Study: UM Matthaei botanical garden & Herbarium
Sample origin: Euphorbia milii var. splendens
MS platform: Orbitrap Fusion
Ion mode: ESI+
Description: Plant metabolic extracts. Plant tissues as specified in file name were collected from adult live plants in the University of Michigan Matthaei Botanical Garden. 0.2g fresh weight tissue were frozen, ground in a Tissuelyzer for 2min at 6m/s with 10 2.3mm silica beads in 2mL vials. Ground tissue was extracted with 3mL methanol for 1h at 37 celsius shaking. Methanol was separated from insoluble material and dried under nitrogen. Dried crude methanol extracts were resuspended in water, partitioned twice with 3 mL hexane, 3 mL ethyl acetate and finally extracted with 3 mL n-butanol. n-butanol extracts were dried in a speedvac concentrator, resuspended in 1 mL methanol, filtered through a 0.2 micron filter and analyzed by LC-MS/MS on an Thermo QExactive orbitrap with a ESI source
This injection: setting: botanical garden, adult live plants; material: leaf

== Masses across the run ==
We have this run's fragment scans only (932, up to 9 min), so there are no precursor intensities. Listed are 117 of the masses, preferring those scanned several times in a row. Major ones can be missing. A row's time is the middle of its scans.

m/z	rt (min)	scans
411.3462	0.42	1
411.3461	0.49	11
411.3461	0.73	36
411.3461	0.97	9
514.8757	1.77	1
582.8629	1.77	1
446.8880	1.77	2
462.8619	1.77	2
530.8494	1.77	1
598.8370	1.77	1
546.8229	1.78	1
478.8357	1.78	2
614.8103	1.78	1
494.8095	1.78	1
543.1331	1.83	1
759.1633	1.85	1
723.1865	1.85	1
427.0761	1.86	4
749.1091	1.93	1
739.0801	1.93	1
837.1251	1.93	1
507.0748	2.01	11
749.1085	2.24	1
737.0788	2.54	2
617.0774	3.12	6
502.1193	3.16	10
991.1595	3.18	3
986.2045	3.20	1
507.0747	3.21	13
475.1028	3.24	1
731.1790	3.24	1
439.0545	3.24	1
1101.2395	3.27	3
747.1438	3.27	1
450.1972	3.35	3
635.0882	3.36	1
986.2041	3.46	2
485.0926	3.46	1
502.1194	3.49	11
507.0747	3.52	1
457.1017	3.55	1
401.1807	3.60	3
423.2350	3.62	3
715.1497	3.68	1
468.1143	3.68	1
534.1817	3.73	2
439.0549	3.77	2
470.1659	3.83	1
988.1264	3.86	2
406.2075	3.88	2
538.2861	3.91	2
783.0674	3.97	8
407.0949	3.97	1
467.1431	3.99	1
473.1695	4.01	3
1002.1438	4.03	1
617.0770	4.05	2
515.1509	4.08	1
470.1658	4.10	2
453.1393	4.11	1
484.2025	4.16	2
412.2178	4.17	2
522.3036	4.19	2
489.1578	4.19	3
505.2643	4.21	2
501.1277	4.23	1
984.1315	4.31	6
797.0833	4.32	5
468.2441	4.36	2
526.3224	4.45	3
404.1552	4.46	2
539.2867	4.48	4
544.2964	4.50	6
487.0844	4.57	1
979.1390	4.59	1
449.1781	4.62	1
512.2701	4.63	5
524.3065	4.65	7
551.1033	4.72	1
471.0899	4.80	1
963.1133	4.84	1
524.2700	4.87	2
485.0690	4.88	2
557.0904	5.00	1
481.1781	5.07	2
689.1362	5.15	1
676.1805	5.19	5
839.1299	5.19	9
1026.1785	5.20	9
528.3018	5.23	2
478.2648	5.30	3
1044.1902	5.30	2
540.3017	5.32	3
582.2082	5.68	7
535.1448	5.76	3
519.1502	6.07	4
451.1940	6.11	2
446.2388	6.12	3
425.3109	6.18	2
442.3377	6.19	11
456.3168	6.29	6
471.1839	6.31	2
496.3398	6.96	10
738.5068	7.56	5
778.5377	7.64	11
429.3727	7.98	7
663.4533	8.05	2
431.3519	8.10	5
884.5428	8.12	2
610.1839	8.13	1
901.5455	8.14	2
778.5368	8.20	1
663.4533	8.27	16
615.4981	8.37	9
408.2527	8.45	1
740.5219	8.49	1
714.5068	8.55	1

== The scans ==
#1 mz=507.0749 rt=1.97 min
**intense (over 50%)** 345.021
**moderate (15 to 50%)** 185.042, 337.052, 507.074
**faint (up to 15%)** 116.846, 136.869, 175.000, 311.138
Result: Precursor loses C6H10O5 to 345.021. Assigned ions: 345.021 C14H10NaO9+, 185.042 C6H10NaO5+. [M+Na]+ of C20H20O14; a weak lead is O=C(Oc1cc(C(=O)OC2OC(CO)C(O)C(O)C2O)cc(O)c1O)c1cc(O)c(O)c(O)c1 or something close to it. Class: Tannins.

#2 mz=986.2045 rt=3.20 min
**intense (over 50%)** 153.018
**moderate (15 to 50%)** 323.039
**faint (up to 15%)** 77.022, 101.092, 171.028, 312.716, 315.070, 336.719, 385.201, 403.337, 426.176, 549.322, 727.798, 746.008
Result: [2M+NH4]+ of C20H20O14; a weak lead is O=C(Oc1cc(C(=O)OC2OC(CO)C(O)C(O)C2O)cc(O)c1O)c1cc(O)c(O)c(O)c1 or something close to it. Class: Tannins. This ion alone may not settle the call.

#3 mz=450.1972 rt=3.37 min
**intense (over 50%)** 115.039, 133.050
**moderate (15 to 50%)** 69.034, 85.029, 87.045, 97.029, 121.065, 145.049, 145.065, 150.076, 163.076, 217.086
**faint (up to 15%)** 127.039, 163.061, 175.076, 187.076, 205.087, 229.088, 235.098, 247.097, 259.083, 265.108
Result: Assigned ions: 133.050 C5H9O4+, 115.039 C5H7O3+. osmanthuside H, OCC1(O)COC(OCC2OC(OCCc3ccc(O)cc3)C(O)C(O)C2O)C1O or a close isomer (C19H28O11, [M+NH4]+). Class: Phenols.

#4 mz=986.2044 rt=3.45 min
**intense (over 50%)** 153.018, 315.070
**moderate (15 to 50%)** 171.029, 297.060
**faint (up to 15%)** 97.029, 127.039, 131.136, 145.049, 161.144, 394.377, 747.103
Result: Likely O=C(OCC1OC(OC(=O)c2cc(O)c(O)c(O)c2)C(O)C(O)C1O)c1cc(O)c(O)c(O)c1 or a close isomer (C20H20O14, [2M+NH4]+). This ion alone may not settle the call.

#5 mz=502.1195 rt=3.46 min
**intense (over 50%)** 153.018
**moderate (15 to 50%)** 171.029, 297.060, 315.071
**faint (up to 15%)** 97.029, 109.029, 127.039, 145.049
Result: Elutes with scan 4, and the two masses fit one molecule, C20H20O14, as [2M+NH4]+ there and [M+NH4]+ here. Without that clue: Fragments: 315.071 C13H15O9+, 297.060 C13H13O8+, 171.029 C7H7O5+, 153.018 C7H5O4+. Putatively [3,4,5-trihydroxy-6-(3,4,5-trihydroxybenzoyl)oxyoxan-2-yl]methyl 3,4,5-trihydroxybenzoate (C20H20O14, [M+NH4]+): O=C(OCC1OC(OC(=O)c2cc(O)c(O)c(O)c2)C(O)C(O)C1O)c1cc(O)c(O)c(O)c1 Regioisomers cannot be ruled out by MS2. Class: Phenylpropanoids and polyketides > Tannins.

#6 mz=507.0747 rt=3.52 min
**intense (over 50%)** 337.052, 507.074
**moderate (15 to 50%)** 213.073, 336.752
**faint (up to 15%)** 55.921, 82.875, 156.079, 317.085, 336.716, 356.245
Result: Fragments: 337.052 C13H14NaO9+, 213.073 C8H14NaO5+. [M+Na]+ of C20H20O14; a weak lead is O=C(OCC1OC(OC(=O)c2cc(O)c(O)c(O)c2)C(O)C(O)C1O)c1cc(O)c(O)c(O)c1 or something close to it.
Chance of each structure for C20H20O14 [M+Na]+:
O=C(OCC1OC(OC(=O)c2cc(O)c(O)c(O)c2)C(O)C(O)C1O)c1cc(O)c(O)c(O)c1, p=29%
something else, p=71%

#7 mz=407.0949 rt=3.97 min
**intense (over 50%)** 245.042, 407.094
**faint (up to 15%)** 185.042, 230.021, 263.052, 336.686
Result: Precursor loses C6H10O5 to 245.042. Assigned ions: 263.052 C11H12NaO6+, 245.042 C11H10NaO5+, 185.042 C6H10NaO5+. Likely Calycanthoside, COc1cc2ccc(=O)oc2c(OC)c1OC1OC(CO)C(O)C(O)C1O or a close isomer (C17H20O10, [M+Na]+).
Chance of each structure for C17H20O10 [M+Na]+:
Calycanthoside, COc1cc2ccc(=O)oc2c(OC)c1OC1OC(CO)C(O)C(O)C1O, p=17%
Tomenin, COc1cc2oc(=O)ccc2c(OC2OC(CO)C(O)C(O)C2O)c1OC, p=4%
COc1cc2ccc(=O)oc2c(OC2OC(CO)C(O)C(O)C2O)c1OC, p=3%
Mandshurin, COc1cc2oc(=O)ccc2c(OC)c1OC1OC(CO)C(O)C(O)C1O, p=3%
something else, p=73%

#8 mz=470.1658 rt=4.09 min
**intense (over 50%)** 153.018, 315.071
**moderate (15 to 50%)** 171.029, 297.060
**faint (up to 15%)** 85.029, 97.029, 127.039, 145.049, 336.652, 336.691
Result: Fragments: 315.071 C13H15O9+, 153.018 C7H5O4+. [M+NH4]+ of C21H24O11; a weak lead is O=C(OCC1OC(Oc2ccc(CCO)cc2)C(O)C(O)C1O)c1cc(O)c(O)c(O)c1 or something close to it.
Chance of each structure for C21H24O11 [M+NH4]+:
6'-O-Galloylsalidroside, O=C(OCC1OC(OCCc2ccc(O)cc2)C(O)C(O)C1O)c1cc(O)c(O)c(O)c1, p=10%
O=C(OCC1OC(Oc2ccc(CCO)cc2)C(O)C(O)C1O)c1cc(O)c(O)c(O)c1, p=10%
something else, p=80%

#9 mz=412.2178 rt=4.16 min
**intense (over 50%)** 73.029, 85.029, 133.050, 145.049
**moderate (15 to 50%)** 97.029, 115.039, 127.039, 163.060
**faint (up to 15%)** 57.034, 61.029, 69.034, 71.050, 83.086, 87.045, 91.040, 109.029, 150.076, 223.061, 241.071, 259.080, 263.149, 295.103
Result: Fragments: 145.049 C6H9O4+, 133.050 C5H9O4+, 85.029 C4H5O2+, 73.029 C3H5O2+. Level 2: 3-Hexenylvicianoside | C17H30O10 | [M+NH4]+ | CCC=CCCOC1OC(COC2OCC(O)C(O)C2O)C(O)C(O)C1O Isomers are not excluded.

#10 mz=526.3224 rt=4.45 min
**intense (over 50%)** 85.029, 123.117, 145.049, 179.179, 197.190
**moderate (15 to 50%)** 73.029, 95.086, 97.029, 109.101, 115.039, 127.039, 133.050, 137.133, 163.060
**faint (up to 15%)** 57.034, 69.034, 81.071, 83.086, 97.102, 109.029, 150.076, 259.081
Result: Fragment formulas: 197.190 C13H25O+, 179.179 C13H23+. [M+NH4]+ of C24H44O11; a weak lead is CC(O)CCC1C(C)CC(OC2OC(COC3OCC(O)(CO)C3O)C(O)C(O)C2O)CC1(C)C or something close to it.

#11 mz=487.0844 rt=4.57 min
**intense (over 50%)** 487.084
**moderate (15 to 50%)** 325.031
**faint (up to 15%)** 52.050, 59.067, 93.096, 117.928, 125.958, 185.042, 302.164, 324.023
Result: Precursor loses C6H10O5 to 325.031. Fragment formulas: 325.031 C15H10NaO7+, 185.042 C6H10NaO5+. [M+Na]+ of C21H20O12; a weak lead is Hyperoside, O=c1c(OC2OC(CO)C(O)C(O)C2O)c(-c2ccc(O)c(O)c2)oc2cc(O)cc(O)c12 or something close to it. Class: Flavonoids.

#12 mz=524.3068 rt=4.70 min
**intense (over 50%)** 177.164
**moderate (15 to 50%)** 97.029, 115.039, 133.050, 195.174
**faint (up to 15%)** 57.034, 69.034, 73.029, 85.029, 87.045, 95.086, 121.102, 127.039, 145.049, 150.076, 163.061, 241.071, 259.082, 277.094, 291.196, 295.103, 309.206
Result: Fragments: 177.164 C13H21+, 115.039 C5H7O3+. Level 2: C24H42O11 | [M+NH4]+ | CC(O)C=CC1C(C)CC(OC2OC(COC3OCC(O)(CO)C3O)C(O)C(O)C2O)CC1(C)C A positional isomer or stereoisomer could give the same spectrum. Compound class: Prenol lipids.

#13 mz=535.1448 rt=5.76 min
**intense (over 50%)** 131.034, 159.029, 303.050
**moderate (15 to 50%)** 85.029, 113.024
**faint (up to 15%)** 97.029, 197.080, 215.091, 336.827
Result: Fragment formulas: 303.050 C15H11O7+, 159.029 C6H7O5+, 131.034 C5H7O4+. [M+H]+ of C25H26O13; a weak lead is Parthenosin, CCCCOC(=O)C1OC(Oc2c(-c3ccc(O)c(O)c3)oc3cc(O)cc(O)c3c2=O)C(O)C(O)C1O or something close to it. Class: Flavonoids.

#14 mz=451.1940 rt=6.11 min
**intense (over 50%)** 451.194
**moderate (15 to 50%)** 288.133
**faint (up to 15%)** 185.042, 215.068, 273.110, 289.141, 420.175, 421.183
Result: Precursor loses C6H10O5 to 289.141. Assigned ions: 289.141 C15H22NaO4+, 185.042 C6H10NaO5+. [M+Na]+ of C21H32O9; a weak lead is CCCCOCC=Cc1cc(OC)c(OC2OC(CO)C(O)C(O)C2O)c(OC)c1 or something close to it. Class: Organooxygen compounds.

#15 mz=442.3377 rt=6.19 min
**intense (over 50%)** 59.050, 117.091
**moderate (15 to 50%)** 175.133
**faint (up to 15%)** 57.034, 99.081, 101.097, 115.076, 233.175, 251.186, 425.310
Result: Assigned ions: 117.091 C6H13O2+, 59.050 C3H7O+. [M+NH4]+ of C21H44O8, probably PPG (7), CC(O)COC(C)COC(C)COC(C)COC(C)COC(C)COC(C)CO. Class: Organooxygen compounds.
Chance of each structure for C21H44O8 [M+NH4]+:
PPG (7), CC(O)COC(C)COC(C)COC(C)COC(C)COC(C)COC(C)CO, p=86%
CC(O)COCC(C)OCC(C)OCC(C)OCC(C)OCC(C)OCC(C)O, p=3%
something else, p=11%

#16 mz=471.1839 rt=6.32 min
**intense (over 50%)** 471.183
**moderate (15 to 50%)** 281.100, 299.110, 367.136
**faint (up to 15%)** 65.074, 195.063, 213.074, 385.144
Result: Fragments: 367.136 C16H24NaO8+, 299.110 C12H20NaO7+, 281.100 C12H18NaO6+, 213.074 C8H14NaO5+, 195.063 C8H12NaO4+. [M+Na]+ of C20H32O11, probably CC(O)CC(=O)OC(C)CC(=O)OC(C)CC(=O)OC(C)CC(=O)OC(C)CC(=O)O. Class: Carboxylic acids and derivatives.
Chance of each structure for C20H32O11 [M+Na]+:
CC(O)CC(=O)OC(C)CC(=O)OC(C)CC(=O)OC(C)CC(=O)OC(C)CC(=O)O, p=78%
something else, p=22%

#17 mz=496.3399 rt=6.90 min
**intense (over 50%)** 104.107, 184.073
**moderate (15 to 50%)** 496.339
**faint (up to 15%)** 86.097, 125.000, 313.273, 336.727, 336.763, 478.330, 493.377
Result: Fragment formulas: 478.330 C24H49NO6P+, 184.073 C5H15NO4P+, 104.107 C5H14NO+, 86.097 C5H12N+. lysophosphatidylcholine; LPC 16:0; C24H50NO7P; [M+H]+.

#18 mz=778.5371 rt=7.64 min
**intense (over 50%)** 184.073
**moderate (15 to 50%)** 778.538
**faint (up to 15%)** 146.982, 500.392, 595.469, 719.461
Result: Assigned product ions: 595.469 C32H68O7P+, 184.073 C5H15NO4P+. [M+H]+ of PC 36:6, C44H76NO8P.

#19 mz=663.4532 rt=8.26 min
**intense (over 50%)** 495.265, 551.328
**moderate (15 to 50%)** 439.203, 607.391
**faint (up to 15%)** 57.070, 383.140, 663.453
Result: The precursor loses C4H8 (butene) to 607.391. Level 2: Tris(2,4-di-tert-butylphenyl)phosphate | C42H63O4P | [M+H]+ | CC(C)(C)c1ccc(OP(=O)(Oc2ccc(C(C)(C)C)cc2C(C)(C)C)Oc2ccc(C(C)(C)C)cc2C(C)(C)C)c(C(C)(C)C)c1

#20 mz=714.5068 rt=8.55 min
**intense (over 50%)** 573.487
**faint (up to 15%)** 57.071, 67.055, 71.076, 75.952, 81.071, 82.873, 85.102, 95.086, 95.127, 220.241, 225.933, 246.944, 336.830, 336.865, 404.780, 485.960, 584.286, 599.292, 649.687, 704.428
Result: Assigned ions: 573.487 C37H65O4+, 95.086 C7H11+, 85.102 C6H13+, 81.071 C6H9+, 67.055 C5H7+, 57.071 C4H9+. Lipid: PE 34:3 (C39H72NO8P, [M+H]+).

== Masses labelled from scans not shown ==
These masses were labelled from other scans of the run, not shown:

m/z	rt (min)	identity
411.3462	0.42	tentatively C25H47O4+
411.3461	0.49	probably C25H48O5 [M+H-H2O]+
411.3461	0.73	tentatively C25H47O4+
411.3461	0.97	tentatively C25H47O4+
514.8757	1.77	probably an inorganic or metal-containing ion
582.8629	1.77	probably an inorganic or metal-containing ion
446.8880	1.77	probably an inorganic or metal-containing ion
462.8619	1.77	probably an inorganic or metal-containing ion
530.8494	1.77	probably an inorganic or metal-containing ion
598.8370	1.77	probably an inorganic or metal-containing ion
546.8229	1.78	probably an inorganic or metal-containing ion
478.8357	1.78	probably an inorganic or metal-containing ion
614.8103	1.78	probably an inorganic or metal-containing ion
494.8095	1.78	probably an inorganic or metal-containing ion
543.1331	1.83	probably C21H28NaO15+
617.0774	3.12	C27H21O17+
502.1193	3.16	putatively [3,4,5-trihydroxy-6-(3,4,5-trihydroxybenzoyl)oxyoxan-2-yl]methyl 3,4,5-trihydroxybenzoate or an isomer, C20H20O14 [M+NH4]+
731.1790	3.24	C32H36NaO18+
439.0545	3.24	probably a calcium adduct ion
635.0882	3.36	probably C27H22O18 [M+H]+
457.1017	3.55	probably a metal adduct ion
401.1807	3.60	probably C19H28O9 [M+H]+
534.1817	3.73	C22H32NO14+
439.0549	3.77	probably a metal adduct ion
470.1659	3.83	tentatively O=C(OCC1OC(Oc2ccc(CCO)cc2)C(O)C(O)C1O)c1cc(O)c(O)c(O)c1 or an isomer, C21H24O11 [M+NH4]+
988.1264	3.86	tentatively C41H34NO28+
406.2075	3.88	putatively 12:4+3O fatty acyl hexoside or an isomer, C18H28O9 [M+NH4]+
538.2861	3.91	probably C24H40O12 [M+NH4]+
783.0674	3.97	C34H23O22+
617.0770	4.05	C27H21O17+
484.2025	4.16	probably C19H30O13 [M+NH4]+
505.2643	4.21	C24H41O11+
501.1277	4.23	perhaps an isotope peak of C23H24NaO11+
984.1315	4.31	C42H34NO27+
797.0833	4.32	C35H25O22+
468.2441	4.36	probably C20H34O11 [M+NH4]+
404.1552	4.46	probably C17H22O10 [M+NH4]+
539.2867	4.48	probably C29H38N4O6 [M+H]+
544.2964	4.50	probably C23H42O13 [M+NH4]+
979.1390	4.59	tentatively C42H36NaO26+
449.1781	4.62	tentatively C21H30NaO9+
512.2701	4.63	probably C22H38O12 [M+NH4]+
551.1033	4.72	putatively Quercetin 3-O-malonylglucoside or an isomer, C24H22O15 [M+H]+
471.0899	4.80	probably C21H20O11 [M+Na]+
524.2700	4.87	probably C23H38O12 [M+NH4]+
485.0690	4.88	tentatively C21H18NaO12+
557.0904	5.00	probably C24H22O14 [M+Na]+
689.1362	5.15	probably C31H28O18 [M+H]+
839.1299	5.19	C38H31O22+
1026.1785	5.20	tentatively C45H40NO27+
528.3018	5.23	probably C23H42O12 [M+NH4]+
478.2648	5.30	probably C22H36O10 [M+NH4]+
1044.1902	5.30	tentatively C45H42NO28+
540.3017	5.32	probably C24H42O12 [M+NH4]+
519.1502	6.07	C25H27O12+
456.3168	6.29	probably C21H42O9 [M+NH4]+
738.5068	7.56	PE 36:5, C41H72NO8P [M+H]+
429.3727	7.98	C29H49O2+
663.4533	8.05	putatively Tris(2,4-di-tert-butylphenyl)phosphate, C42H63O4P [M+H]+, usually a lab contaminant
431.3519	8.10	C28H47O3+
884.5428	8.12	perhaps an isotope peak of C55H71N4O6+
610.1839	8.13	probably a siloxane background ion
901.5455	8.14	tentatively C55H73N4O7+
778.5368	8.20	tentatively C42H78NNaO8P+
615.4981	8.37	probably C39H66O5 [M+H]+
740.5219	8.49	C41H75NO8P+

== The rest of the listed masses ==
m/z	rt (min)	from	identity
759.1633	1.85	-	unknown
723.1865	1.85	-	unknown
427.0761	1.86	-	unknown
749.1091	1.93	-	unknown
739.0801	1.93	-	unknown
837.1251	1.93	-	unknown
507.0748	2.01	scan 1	tentatively O=C(Oc1cc(C(=O)OC2OC(CO)C(O)C(O)C2O)cc(O)c1O)c1cc(O)c(O)c(O)c1 or an isomer, C20H20O14 [M+Na]+
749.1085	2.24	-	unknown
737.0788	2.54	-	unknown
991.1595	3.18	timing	probably [2M+Na]+ of the molecule that gives 502.1193 (C20H20O14)
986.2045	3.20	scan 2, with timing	tentatively O=C(Oc1cc(C(=O)OC2OC(CO)C(O)C(O)C2O)cc(O)c1O)c1cc(O)c(O)c(O)c1 or an isomer, C20H20O14 [2M+NH4]+, though it may just be [2M+NH4]+ of the molecule that gives 502.1193 (C20H20O14)
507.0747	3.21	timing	probably [M+Na]+ of the molecule that gives 502.1193 (C20H20O14)
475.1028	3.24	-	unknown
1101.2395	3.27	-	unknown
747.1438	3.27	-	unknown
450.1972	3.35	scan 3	osmanthuside H or an isomer, C19H28O11 [M+NH4]+
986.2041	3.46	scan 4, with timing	likely O=C(OCC1OC(OC(=O)c2cc(O)c(O)c(O)c2)C(O)C(O)C1O)c1cc(O)c(O)c(O)c1 or an isomer, C20H20O14 [2M+NH4]+, though it may just be [2M+NH4]+ of the molecule that gives 502.1194 (C20H20O14)
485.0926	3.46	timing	probably [M+H]+ of the molecule that gives 502.1194 (C20H20O14)
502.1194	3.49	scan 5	putatively [3,4,5-trihydroxy-6-(3,4,5-trihydroxybenzoyl)oxyoxan-2-yl]methyl 3,4,5-trihydroxybenzoate or an isomer, C20H20O14 [M+NH4]+
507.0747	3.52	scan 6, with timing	tentatively O=C(OCC1OC(OC(=O)c2cc(O)c(O)c(O)c2)C(O)C(O)C1O)c1cc(O)c(O)c(O)c1 or an isomer, C20H20O14 [M+Na]+, though it may just be [M+Na]+ of the molecule that gives 502.1194 (C20H20O14)
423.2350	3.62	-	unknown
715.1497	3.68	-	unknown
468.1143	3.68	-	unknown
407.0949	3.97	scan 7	likely Calycanthoside or an isomer, C17H20O10 [M+Na]+
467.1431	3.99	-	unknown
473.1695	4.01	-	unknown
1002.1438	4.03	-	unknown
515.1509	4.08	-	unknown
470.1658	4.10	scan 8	tentatively O=C(OCC1OC(Oc2ccc(CCO)cc2)C(O)C(O)C1O)c1cc(O)c(O)c(O)c1 or an isomer, C21H24O11 [M+NH4]+
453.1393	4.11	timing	probably [M+H]+ of the molecule that gives 470.1658 (C21H24O11)
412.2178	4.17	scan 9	putatively 3-Hexenylvicianoside or an isomer, C17H30O10 [M+NH4]+
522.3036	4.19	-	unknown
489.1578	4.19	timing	probably [M+Na]+ of the molecule that gives 484.2025 (C19H30O13)
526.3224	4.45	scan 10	tentatively CC(O)CCC1C(C)CC(OC2OC(COC3OCC(O)(CO)C3O)C(O)C(O)C2O)CC1(C)C or an isomer, C24H44O11 [M+NH4]+
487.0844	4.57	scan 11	tentatively Hyperoside or an isomer, C21H20O12 [M+Na]+
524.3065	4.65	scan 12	putatively CC(O)C=CC1C(C)CC(OC2OC(COC3OCC(O)(CO)C3O)C(O)C(O)C2O)CC1(C)C or an isomer, C24H42O11 [M+NH4]+
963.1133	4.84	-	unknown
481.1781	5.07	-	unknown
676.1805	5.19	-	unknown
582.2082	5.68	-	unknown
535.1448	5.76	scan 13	tentatively Parthenosin or an isomer, C25H26O13 [M+H]+
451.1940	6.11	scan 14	tentatively CCCCOCC=Cc1cc(OC)c(OC2OC(CO)C(O)C(O)C2O)c(OC)c1 or an isomer, C21H32O9 [M+Na]+
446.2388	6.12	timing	probably [M+NH4]+ of the molecule that gives 451.1940 (C21H32O9)
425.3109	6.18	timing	probably [M+H]+ of the molecule that gives 442.3377 (likely PPG (7)), usually a lab contaminant
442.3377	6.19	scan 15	likely PPG (7), C21H44O8 [M+NH4]+, usually a lab contaminant
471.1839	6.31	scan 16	likely CC(O)CC(=O)OC(C)CC(=O)OC(C)CC(=O)OC(C)CC(=O)OC(C)CC(=O)O, C20H32O11 [M+Na]+
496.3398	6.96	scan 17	LPC 16:0, C24H50NO7P [M+H]+
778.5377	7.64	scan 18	PC 36:6, C44H76NO8P [M+H]+
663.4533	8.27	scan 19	putatively Tris(2,4-di-tert-butylphenyl)phosphate, C42H63O4P [M+H]+, usually a lab contaminant
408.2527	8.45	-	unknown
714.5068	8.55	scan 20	PE 34:3, C39H72NO8P [M+H]+

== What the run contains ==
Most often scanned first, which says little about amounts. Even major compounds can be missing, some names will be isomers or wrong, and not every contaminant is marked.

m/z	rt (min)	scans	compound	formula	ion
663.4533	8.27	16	putatively Tris(2,4-di-tert-butylphenyl)phosphate, usually a lab contaminant	C42H63O4P	[M+H]+
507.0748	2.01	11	tentatively O=C(Oc1cc(C(=O)OC2OC(CO)C(O)C(O)C2O)cc(O)c1O)c1cc(O)c(O)c(O)c1 or an isomer	C20H20O14	[M+Na]+
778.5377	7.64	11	PC 36:6	C44H76NO8P	[M+H]+
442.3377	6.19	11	likely PPG (7), usually a lab contaminant	C21H44O8	[M+NH4]+
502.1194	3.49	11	putatively [3,4,5-trihydroxy-6-(3,4,5-trihydroxybenzoyl)oxyoxan-2-yl]methyl 3,4,5-trihydroxybenzoate or an isomer	C20H20O14	[M+NH4]+
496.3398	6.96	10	LPC 16:0	C24H50NO7P	[M+H]+
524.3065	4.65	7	putatively CC(O)C=CC1C(C)CC(OC2OC(COC3OCC(O)(CO)C3O)C(O)C(O)C2O)CC1(C)C or an isomer	C24H42O11	[M+NH4]+
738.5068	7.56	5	PE 36:5	C41H72NO8P	[M+H]+
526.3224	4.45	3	tentatively CC(O)CCC1C(C)CC(OC2OC(COC3OCC(O)(CO)C3O)C(O)C(O)C2O)CC1(C)C or an isomer	C24H44O11	[M+NH4]+
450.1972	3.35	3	osmanthuside H or an isomer	C19H28O11	[M+NH4]+
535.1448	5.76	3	tentatively Parthenosin or an isomer	C25H26O13	[M+H]+
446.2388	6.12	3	tentatively CCCCOCC=Cc1cc(OC)c(OC2OC(CO)C(O)C(O)C2O)c(OC)c1 or an isomer	C21H32O9	probably [M+NH4]+
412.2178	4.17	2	putatively 3-Hexenylvicianoside or an isomer	C17H30O10	[M+NH4]+
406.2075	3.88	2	putatively 12:4+3O fatty acyl hexoside or an isomer	C18H28O9	[M+NH4]+
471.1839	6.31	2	likely CC(O)CC(=O)OC(C)CC(=O)OC(C)CC(=O)OC(C)CC(=O)OC(C)CC(=O)O	C20H32O11	[M+Na]+
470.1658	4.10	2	tentatively O=C(OCC1OC(Oc2ccc(CCO)cc2)C(O)C(O)C1O)c1cc(O)c(O)c(O)c1 or an isomer	C21H24O11	[M+NH4]+
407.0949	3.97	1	likely Calycanthoside or an isomer	C17H20O10	[M+Na]+
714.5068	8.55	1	PE 34:3	C39H72NO8P	[M+H]+
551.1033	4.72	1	putatively Quercetin 3-O-malonylglucoside or an isomer	C24H22O15	[M+H]+
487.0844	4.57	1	tentatively Hyperoside or an isomer	C21H20O12	[M+Na]+